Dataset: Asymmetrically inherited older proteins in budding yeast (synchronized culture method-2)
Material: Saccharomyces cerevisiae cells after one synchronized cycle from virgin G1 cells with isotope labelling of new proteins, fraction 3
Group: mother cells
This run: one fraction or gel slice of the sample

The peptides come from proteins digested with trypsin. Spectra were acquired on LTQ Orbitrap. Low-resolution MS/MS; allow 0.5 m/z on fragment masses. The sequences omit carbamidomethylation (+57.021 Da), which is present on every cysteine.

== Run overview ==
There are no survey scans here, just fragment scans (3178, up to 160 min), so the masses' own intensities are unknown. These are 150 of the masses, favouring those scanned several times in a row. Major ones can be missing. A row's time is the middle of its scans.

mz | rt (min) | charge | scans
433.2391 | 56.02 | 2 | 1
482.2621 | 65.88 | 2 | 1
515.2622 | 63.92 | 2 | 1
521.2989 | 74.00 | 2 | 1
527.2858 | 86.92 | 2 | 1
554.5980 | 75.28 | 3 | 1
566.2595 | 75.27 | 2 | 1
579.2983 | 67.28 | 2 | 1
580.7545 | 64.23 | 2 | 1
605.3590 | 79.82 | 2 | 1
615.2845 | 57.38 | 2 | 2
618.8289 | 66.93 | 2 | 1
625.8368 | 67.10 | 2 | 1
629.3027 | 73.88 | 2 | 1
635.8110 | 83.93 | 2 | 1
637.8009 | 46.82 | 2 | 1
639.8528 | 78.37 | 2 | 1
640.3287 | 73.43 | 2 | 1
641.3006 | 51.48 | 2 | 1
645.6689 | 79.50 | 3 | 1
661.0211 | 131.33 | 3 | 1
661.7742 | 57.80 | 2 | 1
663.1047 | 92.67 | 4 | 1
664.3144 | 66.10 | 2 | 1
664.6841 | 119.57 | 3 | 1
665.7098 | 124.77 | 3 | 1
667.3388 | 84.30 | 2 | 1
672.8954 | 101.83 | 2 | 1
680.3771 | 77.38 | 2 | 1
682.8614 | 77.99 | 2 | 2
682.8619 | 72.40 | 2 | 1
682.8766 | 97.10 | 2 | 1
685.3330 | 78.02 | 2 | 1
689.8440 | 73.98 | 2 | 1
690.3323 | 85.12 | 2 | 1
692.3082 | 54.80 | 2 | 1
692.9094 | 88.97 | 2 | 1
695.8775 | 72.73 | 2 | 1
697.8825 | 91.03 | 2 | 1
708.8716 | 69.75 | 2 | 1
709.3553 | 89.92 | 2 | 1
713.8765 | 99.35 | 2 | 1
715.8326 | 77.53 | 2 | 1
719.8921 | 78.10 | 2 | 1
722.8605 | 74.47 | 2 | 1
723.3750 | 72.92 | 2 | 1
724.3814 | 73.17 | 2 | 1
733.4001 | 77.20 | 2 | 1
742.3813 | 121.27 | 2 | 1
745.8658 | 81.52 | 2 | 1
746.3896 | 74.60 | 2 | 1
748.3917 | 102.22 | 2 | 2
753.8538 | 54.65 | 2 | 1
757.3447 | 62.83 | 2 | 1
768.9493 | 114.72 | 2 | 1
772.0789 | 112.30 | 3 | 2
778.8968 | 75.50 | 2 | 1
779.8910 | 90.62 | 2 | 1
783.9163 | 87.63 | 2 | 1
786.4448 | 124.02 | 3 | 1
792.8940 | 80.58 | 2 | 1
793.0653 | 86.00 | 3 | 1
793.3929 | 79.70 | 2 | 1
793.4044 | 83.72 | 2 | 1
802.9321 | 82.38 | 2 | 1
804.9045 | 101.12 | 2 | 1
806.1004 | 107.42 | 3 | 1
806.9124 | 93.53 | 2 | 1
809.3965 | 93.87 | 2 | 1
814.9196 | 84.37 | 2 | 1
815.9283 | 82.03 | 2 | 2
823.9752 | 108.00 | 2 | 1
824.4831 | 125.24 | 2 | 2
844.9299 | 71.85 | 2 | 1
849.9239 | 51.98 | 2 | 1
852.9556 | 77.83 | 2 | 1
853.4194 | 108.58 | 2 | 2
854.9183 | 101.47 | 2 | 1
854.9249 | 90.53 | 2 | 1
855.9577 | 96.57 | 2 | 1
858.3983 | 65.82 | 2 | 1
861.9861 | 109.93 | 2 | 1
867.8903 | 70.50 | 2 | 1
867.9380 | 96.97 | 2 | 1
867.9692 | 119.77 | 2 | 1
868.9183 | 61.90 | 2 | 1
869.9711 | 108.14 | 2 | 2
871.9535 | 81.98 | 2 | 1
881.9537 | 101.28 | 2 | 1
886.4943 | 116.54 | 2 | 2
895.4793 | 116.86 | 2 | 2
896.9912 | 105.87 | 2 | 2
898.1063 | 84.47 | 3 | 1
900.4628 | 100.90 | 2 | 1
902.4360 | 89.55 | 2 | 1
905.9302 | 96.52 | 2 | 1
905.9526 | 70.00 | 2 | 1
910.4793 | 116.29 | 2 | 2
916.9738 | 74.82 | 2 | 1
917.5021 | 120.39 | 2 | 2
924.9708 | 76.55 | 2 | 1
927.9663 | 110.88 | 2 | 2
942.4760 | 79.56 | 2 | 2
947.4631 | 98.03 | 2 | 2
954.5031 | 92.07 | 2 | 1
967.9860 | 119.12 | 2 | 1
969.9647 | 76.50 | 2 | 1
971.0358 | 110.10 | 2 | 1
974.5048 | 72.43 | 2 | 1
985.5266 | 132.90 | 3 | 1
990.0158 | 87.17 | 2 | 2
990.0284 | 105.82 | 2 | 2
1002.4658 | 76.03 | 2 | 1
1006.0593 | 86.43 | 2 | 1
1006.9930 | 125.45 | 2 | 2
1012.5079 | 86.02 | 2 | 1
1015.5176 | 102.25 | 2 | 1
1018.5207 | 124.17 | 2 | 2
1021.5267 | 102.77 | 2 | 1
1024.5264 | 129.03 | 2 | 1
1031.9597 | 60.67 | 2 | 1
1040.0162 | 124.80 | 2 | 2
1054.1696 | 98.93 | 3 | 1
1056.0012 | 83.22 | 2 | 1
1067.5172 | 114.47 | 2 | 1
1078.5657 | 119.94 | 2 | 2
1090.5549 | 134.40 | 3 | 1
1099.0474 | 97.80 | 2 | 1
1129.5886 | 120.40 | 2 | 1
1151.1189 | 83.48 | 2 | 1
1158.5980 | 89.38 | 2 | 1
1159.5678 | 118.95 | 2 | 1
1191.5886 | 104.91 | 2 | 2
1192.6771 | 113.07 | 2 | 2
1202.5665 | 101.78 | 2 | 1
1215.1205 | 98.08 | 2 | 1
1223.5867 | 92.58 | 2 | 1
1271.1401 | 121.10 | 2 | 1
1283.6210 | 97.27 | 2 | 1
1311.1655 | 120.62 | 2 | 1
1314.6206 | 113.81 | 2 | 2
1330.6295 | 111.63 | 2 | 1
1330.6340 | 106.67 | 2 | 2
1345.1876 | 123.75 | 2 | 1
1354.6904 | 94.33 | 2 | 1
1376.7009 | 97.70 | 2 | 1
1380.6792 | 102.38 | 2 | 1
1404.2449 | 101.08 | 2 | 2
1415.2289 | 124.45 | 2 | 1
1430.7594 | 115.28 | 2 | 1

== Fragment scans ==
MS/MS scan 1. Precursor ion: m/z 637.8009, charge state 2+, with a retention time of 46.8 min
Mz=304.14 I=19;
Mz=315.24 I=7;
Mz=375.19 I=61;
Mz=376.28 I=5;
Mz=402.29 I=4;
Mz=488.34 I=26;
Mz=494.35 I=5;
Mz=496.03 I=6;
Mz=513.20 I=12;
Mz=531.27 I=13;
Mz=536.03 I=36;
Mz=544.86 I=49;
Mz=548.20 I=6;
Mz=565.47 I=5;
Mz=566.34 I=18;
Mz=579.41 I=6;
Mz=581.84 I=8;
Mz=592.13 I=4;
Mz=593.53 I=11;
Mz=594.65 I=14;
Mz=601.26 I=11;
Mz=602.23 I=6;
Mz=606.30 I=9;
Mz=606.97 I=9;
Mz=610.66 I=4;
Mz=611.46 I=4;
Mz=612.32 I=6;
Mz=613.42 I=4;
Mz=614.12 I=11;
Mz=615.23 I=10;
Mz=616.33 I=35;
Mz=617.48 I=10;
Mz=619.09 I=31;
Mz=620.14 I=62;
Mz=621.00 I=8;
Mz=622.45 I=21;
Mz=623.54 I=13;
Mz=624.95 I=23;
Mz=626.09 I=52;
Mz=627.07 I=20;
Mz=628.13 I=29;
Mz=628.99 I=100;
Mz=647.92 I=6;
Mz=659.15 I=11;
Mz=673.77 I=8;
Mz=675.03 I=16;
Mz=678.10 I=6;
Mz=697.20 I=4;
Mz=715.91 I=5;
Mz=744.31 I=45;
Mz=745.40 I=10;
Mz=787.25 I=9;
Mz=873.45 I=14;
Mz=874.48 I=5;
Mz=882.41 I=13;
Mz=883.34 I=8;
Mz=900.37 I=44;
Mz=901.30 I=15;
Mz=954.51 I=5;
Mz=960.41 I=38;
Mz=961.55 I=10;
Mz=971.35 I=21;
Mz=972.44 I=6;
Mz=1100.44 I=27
Assignments: 304.14 = y2 | 375.19 = y3 | 488.34 = y4 | 616.33 = y5 | 744.31 = y6 | 873.45 = y7 | 960.41 = y8 | 544.86 = y9^2 | 315.24 = b3 | 402.29 = b4 | 531.27 = b5 | 659.15 = b6 | 787.25 = b7 | 900.37 = b8 | 971.35 = b9 | 1100.44 = b10 | 513.20 = b5-18 | 882.41 = b8-18 | 954.51 = b9-17 | 628.99 = precursor-18^2 | 376.28 = y3 isotope | 617.48 = y5 isotope | 745.40 = y6 isotope | 874.48 = y7 isotope | 901.30 = b8 isotope | 961.55 = y8 isotope | 972.44 = b9 isotope
Best hit: GEQSEQQIAER (99%)
Protein: Mitochondrial outer membrane protein OM45 (OM45, P16547)

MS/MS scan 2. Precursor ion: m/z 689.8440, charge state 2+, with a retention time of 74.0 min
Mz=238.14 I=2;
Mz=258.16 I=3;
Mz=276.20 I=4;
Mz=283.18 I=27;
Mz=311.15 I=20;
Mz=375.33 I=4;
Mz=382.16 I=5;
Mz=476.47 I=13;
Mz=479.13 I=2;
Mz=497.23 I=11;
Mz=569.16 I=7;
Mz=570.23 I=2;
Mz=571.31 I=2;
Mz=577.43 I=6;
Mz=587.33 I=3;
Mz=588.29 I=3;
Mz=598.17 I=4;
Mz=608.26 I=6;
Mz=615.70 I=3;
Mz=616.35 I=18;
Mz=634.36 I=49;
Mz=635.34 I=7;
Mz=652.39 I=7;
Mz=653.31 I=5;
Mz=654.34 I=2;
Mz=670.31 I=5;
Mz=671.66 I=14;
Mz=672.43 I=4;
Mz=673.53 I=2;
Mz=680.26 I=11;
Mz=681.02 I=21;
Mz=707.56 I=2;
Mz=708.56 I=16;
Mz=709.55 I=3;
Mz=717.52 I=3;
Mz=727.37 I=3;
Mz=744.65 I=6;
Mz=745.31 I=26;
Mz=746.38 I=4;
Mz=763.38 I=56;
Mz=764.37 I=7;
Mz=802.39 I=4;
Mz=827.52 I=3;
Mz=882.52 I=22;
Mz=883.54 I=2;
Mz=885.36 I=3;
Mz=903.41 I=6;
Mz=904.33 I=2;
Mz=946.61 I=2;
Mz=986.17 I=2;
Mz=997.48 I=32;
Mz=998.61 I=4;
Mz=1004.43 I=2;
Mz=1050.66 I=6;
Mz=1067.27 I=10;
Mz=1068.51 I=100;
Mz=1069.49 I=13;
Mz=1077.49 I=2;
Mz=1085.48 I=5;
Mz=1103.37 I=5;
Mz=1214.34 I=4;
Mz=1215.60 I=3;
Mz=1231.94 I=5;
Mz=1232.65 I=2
Assignments: 882.52 = y8 | 997.48 = y9 | 1068.51 = y10 | 1215.60 = y11 | 311.15 = b2 | 382.16 = b3 | 497.23 = b4 | 1050.66 = y10-18 | 283.18 = a2 | 681.02 = precursor-18^2 | 883.54 = y8 isotope | 998.61 = y9 isotope | 1069.49 = y10 isotope
Best hit: YFADLEGTTVEK[+6.0201] (60%) or IMHSFDGPLSFK (10%) or something else (30%)
More than one peptide fits the precursor and some of the fragments.
Protein: ATP phosphoribosyltransferase (HIS1, P00498), if the peptide is right

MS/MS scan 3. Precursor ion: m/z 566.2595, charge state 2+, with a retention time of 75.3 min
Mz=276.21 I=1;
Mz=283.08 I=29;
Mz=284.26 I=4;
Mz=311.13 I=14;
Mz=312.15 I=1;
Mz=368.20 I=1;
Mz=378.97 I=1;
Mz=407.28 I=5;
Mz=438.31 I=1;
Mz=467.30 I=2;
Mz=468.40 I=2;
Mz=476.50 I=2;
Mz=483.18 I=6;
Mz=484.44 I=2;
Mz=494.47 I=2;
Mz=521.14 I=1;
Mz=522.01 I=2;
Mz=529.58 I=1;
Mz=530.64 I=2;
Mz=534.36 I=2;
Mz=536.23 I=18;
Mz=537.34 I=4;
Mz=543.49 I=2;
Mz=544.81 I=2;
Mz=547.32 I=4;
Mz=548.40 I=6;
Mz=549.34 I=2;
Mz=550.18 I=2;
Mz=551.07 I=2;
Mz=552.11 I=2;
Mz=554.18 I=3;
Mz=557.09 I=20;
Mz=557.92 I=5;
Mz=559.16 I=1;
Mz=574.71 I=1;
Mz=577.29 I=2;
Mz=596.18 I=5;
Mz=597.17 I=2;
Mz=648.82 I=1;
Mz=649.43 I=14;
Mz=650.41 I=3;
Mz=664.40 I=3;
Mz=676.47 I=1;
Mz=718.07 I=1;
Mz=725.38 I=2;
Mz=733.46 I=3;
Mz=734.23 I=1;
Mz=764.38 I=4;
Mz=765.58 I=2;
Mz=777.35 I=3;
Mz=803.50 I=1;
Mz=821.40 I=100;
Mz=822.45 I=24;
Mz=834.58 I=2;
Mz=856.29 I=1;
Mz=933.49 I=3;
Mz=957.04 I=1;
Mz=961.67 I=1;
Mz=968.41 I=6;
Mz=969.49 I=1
Assignments: 407.28 = y3 | 536.23 = y4 | 649.43 = y5 | 764.38 = y6 | 821.40 = y7 | 968.41 = y8 | 311.13 = b2 | 483.18 = b4 | 596.18 = b5 | 283.08 = a2 | 557.09 = precursor-18^2 | 537.34 = y4 isotope | 597.17 = b5 isotope | 650.41 = y5 isotope | 765.58 = y6 isotope | 822.45 = y7 isotope | 969.49 = y8 isotope
Best hit: YFGDIEMTR (99%)
Protein: ATP-dependent RNA helicase DBP5 (DBP5, P20449)

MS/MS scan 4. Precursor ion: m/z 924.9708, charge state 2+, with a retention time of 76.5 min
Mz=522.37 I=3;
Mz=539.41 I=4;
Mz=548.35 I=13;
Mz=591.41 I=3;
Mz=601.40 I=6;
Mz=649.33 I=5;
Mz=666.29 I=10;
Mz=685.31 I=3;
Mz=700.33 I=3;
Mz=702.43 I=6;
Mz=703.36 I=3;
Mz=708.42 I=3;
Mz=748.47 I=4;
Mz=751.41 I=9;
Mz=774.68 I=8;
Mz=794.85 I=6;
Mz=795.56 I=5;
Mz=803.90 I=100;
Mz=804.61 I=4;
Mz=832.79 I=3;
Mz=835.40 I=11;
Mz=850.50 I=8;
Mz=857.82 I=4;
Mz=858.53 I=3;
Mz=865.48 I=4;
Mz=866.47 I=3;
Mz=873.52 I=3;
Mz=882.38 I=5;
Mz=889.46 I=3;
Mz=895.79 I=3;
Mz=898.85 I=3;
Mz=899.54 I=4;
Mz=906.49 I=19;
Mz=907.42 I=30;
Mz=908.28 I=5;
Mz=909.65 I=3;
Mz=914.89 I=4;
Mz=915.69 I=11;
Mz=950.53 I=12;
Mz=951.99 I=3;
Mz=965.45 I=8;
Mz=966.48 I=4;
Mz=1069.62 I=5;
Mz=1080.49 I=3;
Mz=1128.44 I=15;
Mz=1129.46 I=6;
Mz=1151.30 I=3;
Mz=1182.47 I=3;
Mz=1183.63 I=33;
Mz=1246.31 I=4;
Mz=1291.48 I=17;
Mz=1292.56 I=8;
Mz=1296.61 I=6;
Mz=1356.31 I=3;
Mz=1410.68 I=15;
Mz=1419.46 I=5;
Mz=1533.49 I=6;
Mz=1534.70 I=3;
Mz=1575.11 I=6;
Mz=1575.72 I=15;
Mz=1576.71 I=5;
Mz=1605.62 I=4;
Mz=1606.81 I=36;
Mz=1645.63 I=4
Assignments: 1069.62 = y10 | 1183.63 = y11 | 1296.61 = y12 | 1410.68 = y13 | 1606.81 = y15 | 803.90 = y15^2 | 666.29 = b6 | 1182.47 = b11 | 865.48 = a8 | 915.69 = precursor-18^2
Best hit: NQPVNINLDSSITQDGK[+6.0201] (55%) or something else (45%)
Protein: Nucleoporin POM152 (POM152, P39685), if the peptide is right

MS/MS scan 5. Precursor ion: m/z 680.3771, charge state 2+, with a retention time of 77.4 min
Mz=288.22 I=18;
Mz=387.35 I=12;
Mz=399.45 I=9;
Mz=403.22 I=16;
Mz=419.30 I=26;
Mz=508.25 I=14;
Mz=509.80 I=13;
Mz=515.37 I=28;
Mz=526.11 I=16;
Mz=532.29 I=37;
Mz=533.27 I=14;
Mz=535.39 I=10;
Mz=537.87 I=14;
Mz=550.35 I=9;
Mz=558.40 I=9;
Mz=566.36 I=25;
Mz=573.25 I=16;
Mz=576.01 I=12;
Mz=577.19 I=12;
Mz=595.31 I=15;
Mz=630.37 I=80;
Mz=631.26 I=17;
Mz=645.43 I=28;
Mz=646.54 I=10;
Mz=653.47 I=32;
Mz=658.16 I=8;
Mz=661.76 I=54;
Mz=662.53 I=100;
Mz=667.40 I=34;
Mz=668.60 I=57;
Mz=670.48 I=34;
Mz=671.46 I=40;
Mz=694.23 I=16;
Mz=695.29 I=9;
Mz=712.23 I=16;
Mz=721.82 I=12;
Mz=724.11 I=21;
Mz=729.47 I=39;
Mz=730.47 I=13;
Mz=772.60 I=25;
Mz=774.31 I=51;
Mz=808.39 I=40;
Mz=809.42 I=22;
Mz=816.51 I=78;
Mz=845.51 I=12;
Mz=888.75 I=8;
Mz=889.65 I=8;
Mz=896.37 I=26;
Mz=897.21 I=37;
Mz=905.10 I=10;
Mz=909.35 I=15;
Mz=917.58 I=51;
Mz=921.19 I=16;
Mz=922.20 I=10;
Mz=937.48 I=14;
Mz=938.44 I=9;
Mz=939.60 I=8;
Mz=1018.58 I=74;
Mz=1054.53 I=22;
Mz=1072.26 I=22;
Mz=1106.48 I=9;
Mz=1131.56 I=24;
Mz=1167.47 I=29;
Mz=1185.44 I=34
Assignments: 288.22 = y2 | 387.35 = y3 | 515.37 = y4 | 630.37 = y5 | 729.47 = y6 | 816.51 = y7 | 917.58 = y8 | 1018.58 = y9 | 509.80 = y9^2 | 1131.56 = y10 | 566.36 = y10^2 | 845.51 = b8 | 1054.53 = b10-18 | 671.46 = precursor-18^2 | 631.26 = y5 isotope
Best hit: EVITTSVDQVIR (99%)
Protein: tRNA (34-2'-O)-methyltransferase regulator RTT10 (RTT10, Q08924)

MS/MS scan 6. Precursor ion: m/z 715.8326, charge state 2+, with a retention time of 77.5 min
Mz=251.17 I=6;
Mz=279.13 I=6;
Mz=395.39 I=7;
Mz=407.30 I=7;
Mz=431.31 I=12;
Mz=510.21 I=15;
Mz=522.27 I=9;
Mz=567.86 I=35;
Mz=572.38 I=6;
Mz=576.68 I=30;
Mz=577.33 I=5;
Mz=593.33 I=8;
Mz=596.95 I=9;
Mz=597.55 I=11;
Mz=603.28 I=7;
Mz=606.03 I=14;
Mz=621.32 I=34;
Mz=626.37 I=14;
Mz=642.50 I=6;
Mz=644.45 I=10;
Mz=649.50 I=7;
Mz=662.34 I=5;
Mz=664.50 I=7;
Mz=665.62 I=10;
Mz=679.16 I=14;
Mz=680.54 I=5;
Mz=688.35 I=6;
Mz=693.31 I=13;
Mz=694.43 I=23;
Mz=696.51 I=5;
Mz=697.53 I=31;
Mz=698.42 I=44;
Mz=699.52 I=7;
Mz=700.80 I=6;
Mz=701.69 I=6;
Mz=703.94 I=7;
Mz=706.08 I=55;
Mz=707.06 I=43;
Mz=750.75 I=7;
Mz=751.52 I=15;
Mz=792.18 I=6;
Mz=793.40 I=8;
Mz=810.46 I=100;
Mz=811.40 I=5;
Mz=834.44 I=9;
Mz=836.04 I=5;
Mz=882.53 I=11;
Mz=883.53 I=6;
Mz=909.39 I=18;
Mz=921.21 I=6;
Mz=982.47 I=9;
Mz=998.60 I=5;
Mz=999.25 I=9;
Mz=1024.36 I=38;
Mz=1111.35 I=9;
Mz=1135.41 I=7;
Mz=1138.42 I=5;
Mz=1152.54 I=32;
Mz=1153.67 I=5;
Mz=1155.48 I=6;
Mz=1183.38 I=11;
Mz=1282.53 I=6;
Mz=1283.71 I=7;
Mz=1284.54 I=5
Assignments: 395.39 = y3 | 510.21 = y4 | 597.55 = y5 | 810.46 = y7 | 909.39 = y8 | 1024.36 = y9 | 1152.54 = y10 | 576.68 = y10^2 | 1283.71 = y11 | 642.50 = y11^2 | 279.13 = b2 | 407.30 = b3 | 522.27 = b4 | 621.32 = b5 | 834.44 = b7 | 921.21 = b8 | 693.31 = y6-18 | 694.43 = y6-17 | 793.40 = y7-17 | 567.86 = y10-18^2 | 603.28 = b5-18 | 251.17 = a2 | 593.33 = a5 | 811.40 = y7 isotope | 1153.67 = y10 isotope
Best hit: FMQDVVNSDTFK (99%)
Protein: Translation machinery-associated protein 16 (TMA16, Q08687)

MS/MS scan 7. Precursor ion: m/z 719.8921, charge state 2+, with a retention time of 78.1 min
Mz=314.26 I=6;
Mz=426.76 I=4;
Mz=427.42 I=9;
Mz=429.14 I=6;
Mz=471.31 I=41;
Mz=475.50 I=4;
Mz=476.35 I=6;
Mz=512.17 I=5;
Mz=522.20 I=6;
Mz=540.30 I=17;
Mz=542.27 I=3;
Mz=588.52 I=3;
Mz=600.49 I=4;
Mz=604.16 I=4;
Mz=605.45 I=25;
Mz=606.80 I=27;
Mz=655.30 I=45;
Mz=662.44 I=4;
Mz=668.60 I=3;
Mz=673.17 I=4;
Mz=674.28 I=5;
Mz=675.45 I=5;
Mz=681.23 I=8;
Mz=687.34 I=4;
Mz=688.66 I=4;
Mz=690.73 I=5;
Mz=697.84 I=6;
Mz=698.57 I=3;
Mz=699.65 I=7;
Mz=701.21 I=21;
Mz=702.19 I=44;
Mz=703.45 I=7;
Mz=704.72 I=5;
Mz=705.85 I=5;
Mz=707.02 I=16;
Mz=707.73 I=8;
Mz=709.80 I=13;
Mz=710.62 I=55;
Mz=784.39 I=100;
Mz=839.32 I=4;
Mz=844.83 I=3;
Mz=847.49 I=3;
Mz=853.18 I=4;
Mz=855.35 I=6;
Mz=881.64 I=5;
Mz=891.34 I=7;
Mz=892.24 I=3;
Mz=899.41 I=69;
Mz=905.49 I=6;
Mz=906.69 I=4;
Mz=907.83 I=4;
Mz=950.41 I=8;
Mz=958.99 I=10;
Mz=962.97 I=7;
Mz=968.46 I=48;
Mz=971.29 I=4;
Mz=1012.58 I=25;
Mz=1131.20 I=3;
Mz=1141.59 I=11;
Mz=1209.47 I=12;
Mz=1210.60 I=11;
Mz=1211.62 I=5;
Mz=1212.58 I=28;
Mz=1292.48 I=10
Assignments: 471.31 = y4 | 687.34 = y6 | 784.39 = y7 | 899.41 = y8 | 1012.58 = y9 | 1141.59 = y10 | 1212.58 = y11 | 606.80 = y11^2 | 427.42 = b4 | 540.30 = b5 | 655.30 = b6 | 839.32 = b8 | 968.46 = b9 | 522.20 = b5-18 | 950.41 = b9-18 | 710.62 = precursor-18^2
Best hit: LIAELDPSEPNLK (99%)
Protein: Golgi to ER traffic protein 4 (GET4, Q12125)

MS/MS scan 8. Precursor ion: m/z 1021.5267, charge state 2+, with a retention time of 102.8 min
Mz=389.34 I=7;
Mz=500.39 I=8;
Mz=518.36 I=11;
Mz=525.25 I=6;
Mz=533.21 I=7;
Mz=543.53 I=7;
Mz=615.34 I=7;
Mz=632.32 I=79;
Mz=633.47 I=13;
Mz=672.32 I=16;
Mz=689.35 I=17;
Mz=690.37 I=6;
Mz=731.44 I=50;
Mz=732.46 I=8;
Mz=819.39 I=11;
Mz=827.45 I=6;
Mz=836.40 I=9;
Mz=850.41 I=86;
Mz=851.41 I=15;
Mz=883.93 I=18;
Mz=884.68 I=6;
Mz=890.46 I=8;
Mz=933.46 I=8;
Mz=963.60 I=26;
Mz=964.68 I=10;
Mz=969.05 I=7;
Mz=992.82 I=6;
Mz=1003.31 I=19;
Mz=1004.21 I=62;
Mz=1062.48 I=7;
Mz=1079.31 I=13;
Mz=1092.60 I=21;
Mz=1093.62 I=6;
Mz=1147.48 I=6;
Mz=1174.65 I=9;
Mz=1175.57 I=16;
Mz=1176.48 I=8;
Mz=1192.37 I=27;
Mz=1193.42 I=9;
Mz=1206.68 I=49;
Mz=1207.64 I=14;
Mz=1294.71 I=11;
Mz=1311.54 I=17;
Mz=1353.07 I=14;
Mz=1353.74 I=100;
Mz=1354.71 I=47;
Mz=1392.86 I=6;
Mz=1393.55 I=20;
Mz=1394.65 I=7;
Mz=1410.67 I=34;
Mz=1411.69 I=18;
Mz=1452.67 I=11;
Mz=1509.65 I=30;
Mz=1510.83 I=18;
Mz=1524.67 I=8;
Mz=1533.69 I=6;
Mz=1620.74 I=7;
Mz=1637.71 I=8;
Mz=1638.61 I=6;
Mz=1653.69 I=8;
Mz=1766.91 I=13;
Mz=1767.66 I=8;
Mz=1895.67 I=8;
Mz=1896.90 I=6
Assignments: 850.41 = y7 | 963.60 = y8 | 1092.60 = y9 | 1206.68 = y10 | 1353.74 = y11 | 1452.67 = y12 | 1509.65 = y13 | 1766.91 = y15 | 883.93 = y15^2 | 533.21 = b4 | 689.35 = b6 | 836.40 = b7 | 1620.74 = y14-17 | 672.32 = b6-17 | 819.39 = b7-17 | 933.46 = b8-17 | 1062.48 = b9-17 | 1174.65 = b10-18 | 1175.57 = b10-17 | 690.37 = b6 isotope | 851.41 = y7 isotope | 964.68 = y8 isotope | 1093.62 = y9 isotope | 1176.48 = b10-17 isotope | 1207.64 = y10 isotope | 1354.71 = y11 isotope | 1510.83 = y13 isotope
Best hit: FQEQGVFNEILVNEIEK[+6.0201] (98%)
Protein: GTPase-activating protein BEM2/IPL2 (BEM2, P39960)

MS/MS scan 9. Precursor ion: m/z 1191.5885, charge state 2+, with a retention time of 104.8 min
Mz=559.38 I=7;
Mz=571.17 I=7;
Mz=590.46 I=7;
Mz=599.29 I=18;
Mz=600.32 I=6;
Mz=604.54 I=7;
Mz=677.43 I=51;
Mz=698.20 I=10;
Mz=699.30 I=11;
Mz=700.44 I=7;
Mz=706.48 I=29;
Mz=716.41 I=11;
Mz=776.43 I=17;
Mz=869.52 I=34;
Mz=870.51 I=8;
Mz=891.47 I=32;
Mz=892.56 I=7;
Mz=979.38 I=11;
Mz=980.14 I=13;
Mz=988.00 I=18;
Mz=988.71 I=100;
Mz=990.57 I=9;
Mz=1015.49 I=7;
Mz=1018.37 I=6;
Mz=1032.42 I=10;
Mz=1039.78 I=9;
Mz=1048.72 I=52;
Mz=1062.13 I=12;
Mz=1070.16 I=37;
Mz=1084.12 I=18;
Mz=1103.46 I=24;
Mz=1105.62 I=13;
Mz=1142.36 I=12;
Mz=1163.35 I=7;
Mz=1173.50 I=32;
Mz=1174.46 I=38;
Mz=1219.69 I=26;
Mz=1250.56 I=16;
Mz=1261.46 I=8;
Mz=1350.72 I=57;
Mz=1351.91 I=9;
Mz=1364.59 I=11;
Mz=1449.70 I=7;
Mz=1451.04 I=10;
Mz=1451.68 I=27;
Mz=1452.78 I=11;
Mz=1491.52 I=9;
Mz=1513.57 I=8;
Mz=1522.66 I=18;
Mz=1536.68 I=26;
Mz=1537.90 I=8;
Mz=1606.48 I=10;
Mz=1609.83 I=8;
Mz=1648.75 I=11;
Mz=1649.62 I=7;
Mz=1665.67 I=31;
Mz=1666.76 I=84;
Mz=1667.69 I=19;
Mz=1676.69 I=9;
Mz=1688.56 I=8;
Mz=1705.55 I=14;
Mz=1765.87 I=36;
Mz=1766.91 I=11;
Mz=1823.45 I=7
Assignments: 1103.46 = y9 | 1250.56 = y10 | 1364.59 = y11 | 1451.68 = y12 | 1522.66 = y13 | 1609.83 = y14 | 1666.76 = y15 | 1765.87 = y16 | 988.71 = y18^2 | 1070.16 = y19^2 | 716.41 = b6 | 1018.37 = b10 | 1648.75 = y15-18 | 599.29 = b5-18 | 698.20 = b6-18 | 699.30 = b6-17 | 1261.46 = b12-18 | 1452.78 = y12 isotope | 1649.62 = y15-18 isotope | 1667.69 = y15 isotope | 1766.91 = y16 isotope
Best hit: ENYPIVGSASNFDLYFNNAIK[+6.0201] (99%)
Protein: Histone H1 (HHO1, P53551)

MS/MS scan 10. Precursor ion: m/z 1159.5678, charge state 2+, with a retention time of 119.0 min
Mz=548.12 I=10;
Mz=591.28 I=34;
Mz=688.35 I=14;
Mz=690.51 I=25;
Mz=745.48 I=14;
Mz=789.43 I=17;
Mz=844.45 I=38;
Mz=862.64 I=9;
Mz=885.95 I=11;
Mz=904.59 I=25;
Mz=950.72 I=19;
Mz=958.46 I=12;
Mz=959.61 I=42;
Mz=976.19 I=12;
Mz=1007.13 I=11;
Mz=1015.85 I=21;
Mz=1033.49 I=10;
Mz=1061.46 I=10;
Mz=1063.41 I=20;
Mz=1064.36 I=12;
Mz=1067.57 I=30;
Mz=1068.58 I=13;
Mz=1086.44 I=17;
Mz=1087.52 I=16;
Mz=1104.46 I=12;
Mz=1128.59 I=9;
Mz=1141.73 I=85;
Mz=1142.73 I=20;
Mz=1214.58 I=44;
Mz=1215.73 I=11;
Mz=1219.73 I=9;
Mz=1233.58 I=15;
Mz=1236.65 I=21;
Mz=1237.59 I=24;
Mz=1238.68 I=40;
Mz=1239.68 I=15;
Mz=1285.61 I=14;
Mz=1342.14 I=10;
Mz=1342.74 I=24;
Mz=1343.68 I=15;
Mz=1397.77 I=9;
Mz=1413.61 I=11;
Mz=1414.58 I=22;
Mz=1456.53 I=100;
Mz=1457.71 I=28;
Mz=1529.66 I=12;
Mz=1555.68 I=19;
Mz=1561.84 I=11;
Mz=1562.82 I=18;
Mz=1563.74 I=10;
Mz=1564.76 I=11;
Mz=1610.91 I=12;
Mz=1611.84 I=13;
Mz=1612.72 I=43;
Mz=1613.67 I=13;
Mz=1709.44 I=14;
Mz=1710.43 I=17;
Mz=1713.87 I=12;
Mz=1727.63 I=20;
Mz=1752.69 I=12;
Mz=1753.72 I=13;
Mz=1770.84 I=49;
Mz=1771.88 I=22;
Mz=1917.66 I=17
Assignments: 591.28 = y5 | 690.51 = y6 | 789.43 = y7 | 904.59 = y8 | 1067.57 = y9 | 1214.58 = y10 | 1285.61 = y11 | 1342.74 = y12 | 1456.53 = y13 | 1555.68 = y14 | 1612.72 = y15 | 1713.87 = y16 | 1770.84 = y17 | 885.95 = y17^2 | 1917.66 = y18 | 959.61 = y18^2 | 548.12 = b5 | 862.64 = b9 | 1033.49 = b11 | 1104.46 = b12 | 1414.58 = b14 | 1529.66 = b15 | 688.35 = b7-18 | 745.48 = b8-18 | 844.45 = b9-18 | 958.46 = b10-18 | 1086.44 = b12-18 | 1233.58 = b13-18 | 1397.77 = b14-17 | 1611.84 = b16-17 | 1068.58 = y9 isotope | 1215.73 = y10 isotope | 1343.68 = y12 isotope | 1457.71 = y13 isotope | 1613.67 = y15 isotope | 1771.88 = y17 isotope
Best hit: MGVIFGTGVNGAFYDVVSDIEK (99%)
Protein: Hexokinase-1 (HXK1, P04806)

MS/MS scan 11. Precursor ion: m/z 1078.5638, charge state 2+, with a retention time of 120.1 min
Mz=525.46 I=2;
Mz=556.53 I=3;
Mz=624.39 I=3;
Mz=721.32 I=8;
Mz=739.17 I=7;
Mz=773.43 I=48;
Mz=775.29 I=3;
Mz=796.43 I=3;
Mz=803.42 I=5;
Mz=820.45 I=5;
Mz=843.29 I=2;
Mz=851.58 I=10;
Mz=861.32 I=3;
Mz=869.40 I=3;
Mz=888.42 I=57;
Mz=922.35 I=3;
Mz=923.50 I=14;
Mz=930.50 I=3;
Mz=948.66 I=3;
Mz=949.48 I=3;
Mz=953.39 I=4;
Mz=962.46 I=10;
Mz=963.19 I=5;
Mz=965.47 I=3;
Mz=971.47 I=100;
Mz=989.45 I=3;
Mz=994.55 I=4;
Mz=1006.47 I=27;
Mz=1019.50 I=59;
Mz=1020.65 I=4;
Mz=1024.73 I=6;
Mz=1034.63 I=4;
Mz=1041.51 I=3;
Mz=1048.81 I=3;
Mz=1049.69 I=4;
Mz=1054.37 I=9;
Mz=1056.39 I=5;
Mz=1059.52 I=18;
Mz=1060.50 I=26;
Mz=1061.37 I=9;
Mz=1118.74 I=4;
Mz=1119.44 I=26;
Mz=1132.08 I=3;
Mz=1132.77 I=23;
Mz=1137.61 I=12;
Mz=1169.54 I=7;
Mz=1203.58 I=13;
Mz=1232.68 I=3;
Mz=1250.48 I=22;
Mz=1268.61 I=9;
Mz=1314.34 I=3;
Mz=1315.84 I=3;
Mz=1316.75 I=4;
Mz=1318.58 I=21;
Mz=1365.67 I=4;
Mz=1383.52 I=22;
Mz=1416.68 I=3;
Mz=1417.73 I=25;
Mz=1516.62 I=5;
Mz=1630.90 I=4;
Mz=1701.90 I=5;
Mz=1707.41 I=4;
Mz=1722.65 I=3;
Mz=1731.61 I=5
Assignments: 773.43 = y7 | 888.42 = y8 | 1019.50 = y9 | 1203.58 = y11 | 1318.58 = y12 | 1417.73 = y13 | 1630.90 = y15 | 971.47 = y18^2 | 953.39 = b9 | 1137.61 = b11 | 1268.61 = b12 | 962.46 = y18-18^2 | 721.32 = b7-18 | 820.45 = b8-18 | 1006.47 = b10-18 | 1365.67 = b13-18 | 1020.65 = y9 isotope
Best hit: TIPITNVVDAIMDPLNSSQK (99%)
Protein: Protein SLY1 (SLY1, P22213)

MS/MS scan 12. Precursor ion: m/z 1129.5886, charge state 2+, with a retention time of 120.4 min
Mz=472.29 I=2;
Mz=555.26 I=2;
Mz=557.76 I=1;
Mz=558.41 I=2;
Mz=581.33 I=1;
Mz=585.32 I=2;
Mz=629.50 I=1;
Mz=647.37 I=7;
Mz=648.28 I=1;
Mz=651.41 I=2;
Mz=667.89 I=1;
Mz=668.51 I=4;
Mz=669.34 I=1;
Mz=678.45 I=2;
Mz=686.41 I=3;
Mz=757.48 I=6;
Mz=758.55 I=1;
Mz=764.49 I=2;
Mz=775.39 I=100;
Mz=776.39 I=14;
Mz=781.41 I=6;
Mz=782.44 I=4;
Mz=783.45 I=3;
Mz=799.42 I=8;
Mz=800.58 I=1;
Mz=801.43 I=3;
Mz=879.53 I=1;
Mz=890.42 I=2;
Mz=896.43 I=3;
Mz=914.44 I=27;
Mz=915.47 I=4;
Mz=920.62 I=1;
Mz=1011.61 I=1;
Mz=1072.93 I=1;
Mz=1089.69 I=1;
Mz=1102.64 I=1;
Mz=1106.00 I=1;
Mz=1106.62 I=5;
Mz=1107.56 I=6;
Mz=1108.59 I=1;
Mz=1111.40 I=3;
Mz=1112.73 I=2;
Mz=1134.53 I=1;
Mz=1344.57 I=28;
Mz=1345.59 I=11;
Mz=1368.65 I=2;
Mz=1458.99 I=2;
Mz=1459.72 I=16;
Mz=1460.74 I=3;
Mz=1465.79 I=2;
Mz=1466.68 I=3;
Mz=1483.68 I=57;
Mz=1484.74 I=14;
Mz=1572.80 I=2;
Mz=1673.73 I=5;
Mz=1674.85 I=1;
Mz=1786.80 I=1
Assignments: 775.39 = y7 | 890.42 = y8 | 1344.57 = y12 | 1459.72 = y13 | 1572.80 = y14 | 1673.73 = y15 | 472.29 = b4 | 585.32 = b5 | 686.41 = b6 | 799.42 = b7 | 914.44 = b8 | 1483.68 = b13 | 757.48 = y7-18 | 668.51 = b6-18 | 781.41 = b7-18 | 896.43 = b8-18 | 1106.62 = b10-18 | 1107.56 = b10-17 | 1465.79 = b13-18 | 1466.68 = b13-17 | 758.55 = y7-18 isotope | 776.39 = y7 isotope | 800.58 = b7 isotope | 915.47 = b8 isotope | 1108.59 = b10-17 isotope | 1345.59 = y12 isotope | 1460.74 = y13 isotope | 1484.74 = b13 isotope | 1674.85 = y15 isotope
Best hit: IPNFLTIDPIPFDPPSFEAK (99%)
Protein: RNA polymerase-associated protein LEO1 (LEO1, P38439)

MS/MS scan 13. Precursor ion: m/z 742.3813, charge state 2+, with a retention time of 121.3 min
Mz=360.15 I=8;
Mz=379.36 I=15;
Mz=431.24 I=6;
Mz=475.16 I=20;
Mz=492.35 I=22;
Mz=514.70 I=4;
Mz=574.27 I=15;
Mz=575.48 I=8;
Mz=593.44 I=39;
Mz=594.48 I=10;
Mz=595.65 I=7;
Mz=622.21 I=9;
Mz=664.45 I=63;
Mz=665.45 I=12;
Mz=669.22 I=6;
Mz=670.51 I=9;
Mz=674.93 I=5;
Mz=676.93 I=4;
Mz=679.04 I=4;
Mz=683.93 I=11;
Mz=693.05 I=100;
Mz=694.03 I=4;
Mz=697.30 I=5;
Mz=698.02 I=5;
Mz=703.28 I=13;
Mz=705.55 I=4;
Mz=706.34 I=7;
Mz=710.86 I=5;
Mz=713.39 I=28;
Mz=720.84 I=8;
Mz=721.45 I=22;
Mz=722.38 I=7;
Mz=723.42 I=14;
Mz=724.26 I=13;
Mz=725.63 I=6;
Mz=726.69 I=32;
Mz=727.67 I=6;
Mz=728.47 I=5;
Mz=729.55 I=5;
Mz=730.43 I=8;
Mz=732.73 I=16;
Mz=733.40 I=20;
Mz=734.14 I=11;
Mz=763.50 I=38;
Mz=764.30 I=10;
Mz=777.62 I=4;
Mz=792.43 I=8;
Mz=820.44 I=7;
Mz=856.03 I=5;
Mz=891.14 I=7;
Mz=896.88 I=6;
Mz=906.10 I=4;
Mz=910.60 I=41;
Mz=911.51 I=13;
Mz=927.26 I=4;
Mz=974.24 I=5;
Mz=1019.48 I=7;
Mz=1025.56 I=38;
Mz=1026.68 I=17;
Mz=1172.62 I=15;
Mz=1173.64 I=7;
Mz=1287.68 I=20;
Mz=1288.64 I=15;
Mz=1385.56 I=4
Assignments: 379.36 = y3 | 492.35 = y4 | 593.44 = y5 | 664.45 = y6 | 763.50 = y7 | 910.60 = y8 | 1025.56 = y9 | 1172.62 = y10 | 1287.68 = y11 | 693.05 = y12^2 | 574.27 = b5 | 721.45 = b6 | 820.44 = b7 | 683.93 = y12-18^2 | 703.28 = b6-18 | 431.24 = a4 | 792.43 = a7 | 733.40 = precursor-18^2 | 594.48 = y5 isotope | 665.45 = y6 isotope | 722.38 = b6 isotope | 764.30 = y7 isotope | 911.51 = y8 isotope | 1026.68 = y9 isotope | 1173.64 = y10 isotope | 1288.64 = y11 isotope
Best hit: VPDFDFVATLFGR (99%)
Protein: Tricalbin-1 (TCB1, Q12466)

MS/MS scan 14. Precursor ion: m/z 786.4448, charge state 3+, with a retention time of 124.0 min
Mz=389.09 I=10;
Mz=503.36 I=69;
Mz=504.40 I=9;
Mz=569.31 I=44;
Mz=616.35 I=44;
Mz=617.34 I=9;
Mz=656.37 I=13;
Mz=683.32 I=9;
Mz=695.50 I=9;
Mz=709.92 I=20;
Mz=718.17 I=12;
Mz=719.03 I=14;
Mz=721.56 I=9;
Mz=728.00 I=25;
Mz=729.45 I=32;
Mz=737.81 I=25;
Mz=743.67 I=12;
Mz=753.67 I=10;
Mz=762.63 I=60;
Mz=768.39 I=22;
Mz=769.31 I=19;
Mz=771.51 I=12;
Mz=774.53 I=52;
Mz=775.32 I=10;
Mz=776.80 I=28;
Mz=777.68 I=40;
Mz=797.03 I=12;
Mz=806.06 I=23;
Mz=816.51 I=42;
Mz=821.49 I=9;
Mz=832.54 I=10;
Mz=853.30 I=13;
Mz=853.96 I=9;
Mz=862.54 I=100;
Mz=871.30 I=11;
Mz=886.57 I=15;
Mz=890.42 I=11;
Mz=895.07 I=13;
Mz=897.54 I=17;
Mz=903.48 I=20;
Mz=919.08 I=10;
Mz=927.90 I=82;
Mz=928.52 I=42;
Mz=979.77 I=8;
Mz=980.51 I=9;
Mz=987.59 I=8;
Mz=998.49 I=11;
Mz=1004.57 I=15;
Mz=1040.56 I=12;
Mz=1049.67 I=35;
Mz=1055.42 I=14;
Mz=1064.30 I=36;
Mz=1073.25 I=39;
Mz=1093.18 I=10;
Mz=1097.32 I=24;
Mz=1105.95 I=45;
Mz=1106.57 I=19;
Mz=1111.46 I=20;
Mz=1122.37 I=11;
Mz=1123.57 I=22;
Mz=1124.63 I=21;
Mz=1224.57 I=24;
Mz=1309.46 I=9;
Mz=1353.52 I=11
Assignments: 389.09 = y3 | 503.36 = y4 | 616.35 = y5 | 729.45 = y6 | 816.51 = y7 | 903.48 = y8 | 1004.57 = y9 | 895.07 = y16^2 | 1073.25 = y19^2 | 569.31 = b5 | 656.37 = b6 | 897.54 = b8 | 998.49 = b9 | 728.00 = b13^2 | 771.51 = b14^2 | 927.90 = b17^2 | 1049.67 = b19^2 | 1105.95 = b20^2 | 980.51 = b9-18 | 719.03 = b13-18^2 | 762.63 = b14-18^2 | 806.06 = b15-18^2 | 862.54 = b16-18^2 | 919.08 = b17-18^2 | 1040.56 = b19-18^2 | 1097.32 = b20-18^2 | 504.40 = y4 isotope | 617.34 = y5 isotope
Best hit: IVQDISQLTLLETSSLINELK (99%)
Protein: Large ribosomal subunit protein bL12m (MNP1, P53163)

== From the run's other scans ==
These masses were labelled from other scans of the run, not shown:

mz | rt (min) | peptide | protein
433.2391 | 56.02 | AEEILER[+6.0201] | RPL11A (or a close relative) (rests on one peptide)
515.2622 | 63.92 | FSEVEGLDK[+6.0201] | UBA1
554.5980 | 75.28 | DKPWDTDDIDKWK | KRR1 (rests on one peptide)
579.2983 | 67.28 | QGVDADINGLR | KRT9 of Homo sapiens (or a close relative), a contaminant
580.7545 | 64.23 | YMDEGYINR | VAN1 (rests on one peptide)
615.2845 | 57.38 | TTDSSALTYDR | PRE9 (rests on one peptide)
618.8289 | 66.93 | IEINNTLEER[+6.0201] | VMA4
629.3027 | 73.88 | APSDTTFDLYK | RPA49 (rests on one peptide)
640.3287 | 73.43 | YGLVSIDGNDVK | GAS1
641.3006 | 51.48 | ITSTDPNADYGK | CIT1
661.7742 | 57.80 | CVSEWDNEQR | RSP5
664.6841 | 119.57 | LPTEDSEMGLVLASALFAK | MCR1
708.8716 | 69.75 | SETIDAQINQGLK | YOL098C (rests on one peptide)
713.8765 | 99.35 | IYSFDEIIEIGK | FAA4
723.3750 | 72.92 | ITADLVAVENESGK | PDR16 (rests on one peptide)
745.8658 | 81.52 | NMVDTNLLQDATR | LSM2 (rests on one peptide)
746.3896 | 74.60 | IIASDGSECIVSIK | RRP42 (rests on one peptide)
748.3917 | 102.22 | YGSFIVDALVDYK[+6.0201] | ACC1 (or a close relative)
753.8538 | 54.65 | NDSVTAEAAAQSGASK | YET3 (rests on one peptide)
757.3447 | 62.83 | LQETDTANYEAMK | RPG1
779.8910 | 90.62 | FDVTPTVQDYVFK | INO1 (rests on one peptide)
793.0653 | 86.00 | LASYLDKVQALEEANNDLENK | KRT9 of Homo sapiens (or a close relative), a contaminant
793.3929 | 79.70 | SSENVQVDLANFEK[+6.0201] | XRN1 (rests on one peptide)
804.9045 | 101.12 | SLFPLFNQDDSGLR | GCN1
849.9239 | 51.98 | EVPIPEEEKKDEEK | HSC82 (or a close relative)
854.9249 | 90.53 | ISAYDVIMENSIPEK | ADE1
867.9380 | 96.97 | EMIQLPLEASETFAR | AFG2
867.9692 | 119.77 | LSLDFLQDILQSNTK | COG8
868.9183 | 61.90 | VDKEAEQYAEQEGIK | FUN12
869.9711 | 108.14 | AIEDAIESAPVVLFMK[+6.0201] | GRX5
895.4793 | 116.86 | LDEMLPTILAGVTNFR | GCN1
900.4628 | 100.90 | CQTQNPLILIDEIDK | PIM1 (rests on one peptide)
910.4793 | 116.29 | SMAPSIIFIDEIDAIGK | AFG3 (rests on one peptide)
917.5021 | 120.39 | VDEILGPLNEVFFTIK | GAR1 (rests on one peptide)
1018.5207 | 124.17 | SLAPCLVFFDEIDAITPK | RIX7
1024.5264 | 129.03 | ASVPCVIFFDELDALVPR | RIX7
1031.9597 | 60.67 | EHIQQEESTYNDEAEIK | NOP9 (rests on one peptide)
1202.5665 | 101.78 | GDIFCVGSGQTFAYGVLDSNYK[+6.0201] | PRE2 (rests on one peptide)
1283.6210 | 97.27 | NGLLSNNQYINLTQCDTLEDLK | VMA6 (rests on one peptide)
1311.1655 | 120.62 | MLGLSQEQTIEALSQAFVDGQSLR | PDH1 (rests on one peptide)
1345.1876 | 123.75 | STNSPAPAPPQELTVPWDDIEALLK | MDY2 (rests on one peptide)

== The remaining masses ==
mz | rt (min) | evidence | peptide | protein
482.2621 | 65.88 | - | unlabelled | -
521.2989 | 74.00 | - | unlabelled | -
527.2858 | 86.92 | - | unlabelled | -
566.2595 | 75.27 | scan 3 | YFGDIEMTR | DBP5
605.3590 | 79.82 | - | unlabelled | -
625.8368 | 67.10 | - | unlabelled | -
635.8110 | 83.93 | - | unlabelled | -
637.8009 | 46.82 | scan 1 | GEQSEQQIAER | OM45
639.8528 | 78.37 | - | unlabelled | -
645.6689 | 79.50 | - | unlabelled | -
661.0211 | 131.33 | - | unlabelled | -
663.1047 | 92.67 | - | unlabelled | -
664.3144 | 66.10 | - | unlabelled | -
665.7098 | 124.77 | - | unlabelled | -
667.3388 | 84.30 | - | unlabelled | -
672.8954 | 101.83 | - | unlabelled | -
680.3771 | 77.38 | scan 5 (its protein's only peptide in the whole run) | EVITTSVDQVIR | RTT10 (rests on one peptide)
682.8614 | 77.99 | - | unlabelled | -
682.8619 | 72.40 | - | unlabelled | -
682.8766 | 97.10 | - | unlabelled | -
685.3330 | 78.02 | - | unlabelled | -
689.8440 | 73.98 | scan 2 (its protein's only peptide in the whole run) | YFADLEGTTVEK[+6.0201] (uncertain) | HIS1, if the peptide is right (rests on one peptide)
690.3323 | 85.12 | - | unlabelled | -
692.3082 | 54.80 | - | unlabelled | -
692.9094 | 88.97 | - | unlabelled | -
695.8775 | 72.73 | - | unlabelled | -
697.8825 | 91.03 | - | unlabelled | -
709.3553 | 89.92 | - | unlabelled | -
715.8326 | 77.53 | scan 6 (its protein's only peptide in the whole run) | FMQDVVNSDTFK | TMA16 (rests on one peptide)
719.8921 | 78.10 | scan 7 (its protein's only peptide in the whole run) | LIAELDPSEPNLK | GET4 (rests on one peptide)
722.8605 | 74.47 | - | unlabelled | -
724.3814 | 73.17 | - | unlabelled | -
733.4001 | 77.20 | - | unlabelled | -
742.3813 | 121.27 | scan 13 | VPDFDFVATLFGR | TCB1
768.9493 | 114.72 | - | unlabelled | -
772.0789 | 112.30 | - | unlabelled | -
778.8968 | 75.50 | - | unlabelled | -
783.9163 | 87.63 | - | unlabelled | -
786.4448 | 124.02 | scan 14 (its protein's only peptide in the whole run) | IVQDISQLTLLETSSLINELK | MNP1 (rests on one peptide)
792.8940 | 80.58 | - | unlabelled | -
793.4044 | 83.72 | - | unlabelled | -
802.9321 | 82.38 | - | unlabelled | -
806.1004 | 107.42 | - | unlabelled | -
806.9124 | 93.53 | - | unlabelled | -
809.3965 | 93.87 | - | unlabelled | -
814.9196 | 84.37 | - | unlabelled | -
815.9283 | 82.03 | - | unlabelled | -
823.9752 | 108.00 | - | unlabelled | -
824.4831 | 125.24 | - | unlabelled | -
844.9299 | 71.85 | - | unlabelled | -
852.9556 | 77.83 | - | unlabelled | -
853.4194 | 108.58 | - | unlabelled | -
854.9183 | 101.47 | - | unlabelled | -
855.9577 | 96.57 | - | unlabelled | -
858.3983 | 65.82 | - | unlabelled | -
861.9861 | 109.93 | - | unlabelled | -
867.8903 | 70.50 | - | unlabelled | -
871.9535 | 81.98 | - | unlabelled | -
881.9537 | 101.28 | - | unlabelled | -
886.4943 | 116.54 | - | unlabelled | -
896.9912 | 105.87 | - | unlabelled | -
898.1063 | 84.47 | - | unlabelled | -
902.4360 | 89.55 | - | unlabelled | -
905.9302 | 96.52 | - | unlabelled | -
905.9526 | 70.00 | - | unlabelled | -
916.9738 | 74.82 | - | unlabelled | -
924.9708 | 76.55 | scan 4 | NQPVNINLDSSITQDGK[+6.0201] (uncertain) | POM152, if the peptide is right
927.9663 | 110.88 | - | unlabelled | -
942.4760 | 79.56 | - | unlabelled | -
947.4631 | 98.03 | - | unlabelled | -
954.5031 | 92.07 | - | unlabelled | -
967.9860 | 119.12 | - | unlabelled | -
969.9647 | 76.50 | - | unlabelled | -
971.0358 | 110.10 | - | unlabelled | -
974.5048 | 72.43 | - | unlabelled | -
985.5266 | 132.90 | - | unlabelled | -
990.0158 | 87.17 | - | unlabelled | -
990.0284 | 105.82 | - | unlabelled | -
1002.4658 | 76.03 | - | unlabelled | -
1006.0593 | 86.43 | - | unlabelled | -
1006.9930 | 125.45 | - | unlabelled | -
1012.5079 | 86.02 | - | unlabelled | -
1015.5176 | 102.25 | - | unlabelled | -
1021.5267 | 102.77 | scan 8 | FQEQGVFNEILVNEIEK[+6.0201] | BEM2
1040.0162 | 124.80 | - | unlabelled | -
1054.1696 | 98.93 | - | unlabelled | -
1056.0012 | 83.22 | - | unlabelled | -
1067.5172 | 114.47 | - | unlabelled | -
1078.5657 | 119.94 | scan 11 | TIPITNVVDAIMDPLNSSQK | SLY1
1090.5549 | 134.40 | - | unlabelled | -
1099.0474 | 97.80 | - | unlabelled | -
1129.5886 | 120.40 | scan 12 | IPNFLTIDPIPFDPPSFEAK | LEO1
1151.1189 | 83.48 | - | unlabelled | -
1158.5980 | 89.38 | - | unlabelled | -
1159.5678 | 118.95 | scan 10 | MGVIFGTGVNGAFYDVVSDIEK | HXK1
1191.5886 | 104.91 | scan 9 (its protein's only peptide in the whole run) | ENYPIVGSASNFDLYFNNAIK[+6.0201] | HHO1 (rests on one peptide)
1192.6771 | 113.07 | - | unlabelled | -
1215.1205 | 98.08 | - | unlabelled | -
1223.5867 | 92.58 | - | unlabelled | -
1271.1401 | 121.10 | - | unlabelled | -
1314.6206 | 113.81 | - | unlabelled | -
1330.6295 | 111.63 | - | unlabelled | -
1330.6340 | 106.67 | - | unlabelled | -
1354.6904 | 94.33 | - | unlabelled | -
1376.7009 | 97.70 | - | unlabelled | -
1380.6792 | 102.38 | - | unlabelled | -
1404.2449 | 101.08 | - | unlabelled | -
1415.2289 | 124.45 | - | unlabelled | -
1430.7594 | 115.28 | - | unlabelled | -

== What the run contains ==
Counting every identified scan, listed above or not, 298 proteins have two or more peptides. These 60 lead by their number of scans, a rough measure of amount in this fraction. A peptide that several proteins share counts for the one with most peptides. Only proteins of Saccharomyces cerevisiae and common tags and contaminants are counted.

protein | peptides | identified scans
Glyceraldehyde-3-phosphate dehydrogenase 3 (TDH3, P00359) | 2 | 32
Elongation factor 3A (YEF3, P16521) | 16 | 27
Heat shock protein SSA1 (SSA1, P10591) | 8 | 21
Elongation factor 1-beta (EFB1, P32471) | 2 | 21
Pyruvate kinase 1 (CDC19, P00549) | 6 | 19
Pyruvate decarboxylase isozyme 1 (PDC1, P06169) | 4 | 17
Fatty acid synthase subunit alpha (FAS2, P19097) | 7 | 14
Heat shock protein homolog SSE1 (SSE1, P32589) | 7 | 11
Keratin, type I cytoskeletal 9 (KRT9, P35527, Homo sapiens), a common contaminant | 7 | 11
Fatty acid synthase subunit beta (FAS1, P07149) | 10 | 10
Acetyl-CoA carboxylase (ACC1, Q00955) | 8 | 10
Elongation factor 2 (EFT1, P32324) | 8 | 10
Serine--tRNA ligase, cytoplasmic (SES1, P07284) | 8 | 10
Plasma membrane ATPase 1 (PMA1, P05030) | 7 | 10
Magnesium-activated aldehyde dehydrogenase, cytosolic (ALD6, P54115) | 4 | 10
ATP-dependent molecular chaperone HSC82 (HSC82, P15108) | 7 | 9
Enolase 2 (ENO2, P00925) | 5 | 9
eIF-2-alpha kinase activator GCN1 (GCN1, P33892) | 7 | 8
Ribosome-associated molecular chaperone SSB2 (SSB2, P40150) (or a close relative) | 6 | 8
Triosephosphate isomerase (TPI1, P00942) | 3 | 8
Small ribosomal subunit protein eS19A (RPS19A, P07280) (or a close relative) | 2 | 8
Valine--tRNA ligase, mitochondrial (VAS1, P07806) | 6 | 7
ATP synthase subunit beta, mitochondrial (ATP2, P00830) | 6 | 7
Heat shock protein 60, mitochondrial (HSP60, P19882) | 5 | 7
ATP-dependent 6-phosphofructokinase subunit beta (PFK2, P16862) | 5 | 7
Aconitate hydratase, mitochondrial (ACO1, P19414) | 5 | 7
Deoxyhypusine hydroxylase (LIA1, P47120) | 5 | 7
Protein BMH1 (BMH1, P29311) | 4 | 7
Ketol-acid reductoisomerase, mitochondrial (ILV5, P06168) | 4 | 7
Fructose-bisphosphate aldolase (FBA1, P14540) | 3 | 7
ATP-dependent RNA helicase DBP2 (DBP2, P24783) | 6 | 6
Putative proline--tRNA ligase YHR020W (YHR020W, P38708) | 6 | 6
DNA-directed RNA polymerase I subunit RPA190 (RPA190, P10964) | 5 | 6
Heat shock protein 104 (HSP104, P31539) | 5 | 6
C-1-tetrahydrofolate synthase, mitochondrial (MIS1, P09440) | 5 | 6
Heat shock protein STI1 (STI1, P15705) | 5 | 6
Cytochrome b-c1 complex subunit 2, mitochondrial (QCR2, P07257) | 5 | 6
Bifunctional purine biosynthesis protein ADE17 (ADE17, P38009) | 4 | 6
Hexokinase-1 (HXK1, P04806) | 4 | 6
Hexokinase-2 (HXK2, P04807) | 4 | 6
Peroxiredoxin AHP1 (AHP1, P38013) | 3 | 6
Alcohol dehydrogenase 1 (ADH1, P00330) | 3 | 6
Elongation factor 1-gamma 2 (TEF4, P36008) | 3 | 6
Small ribosomal subunit protein RACK1 (ASC1, P38011) | 3 | 6
Large ribosomal subunit protein eL18B (RPL18B, P0CX50) | 2 | 6
Pyruvate carboxylase 2 (PYC2, P32327) | 5 | 5
Potassium-activated aldehyde dehydrogenase, mitochondrial (ALD4, P46367) | 5 | 5
Inorganic pyrophosphatase (IPP1, P00817) | 4 | 5
Homocitrate synthase, mitochondrial (LYS21, Q12122) | 4 | 5
T-complex protein 1 subunit eta (CCT7, P42943) | 4 | 5
Ribonucleoside-diphosphate reductase small chain 1 (RNR2, P09938) | 4 | 5
Ubiquitin-activating enzyme E1 1 (UBA1, P22515) | 4 | 5
[NU+] prion formation protein 1 (NEW1, Q08972) | 4 | 5
Malate synthase 1 (MLS1, P30952) | 3 | 5
Nuclear localization sequence-binding protein (NSR1, P27476) | 3 | 5
Threonine synthase (THR4, P16120) | 3 | 5
V-type proton ATPase subunit E (VMA4, P22203) | 3 | 5
ATP-dependent 6-phosphofructokinase subunit alpha (PFK1, P16861) | 3 | 5
Tryptophan synthase (TRP5, P00931) | 3 | 5
Ribonucleoside-diphosphate reductase small chain 2 (RNR4, P49723) | 3 | 5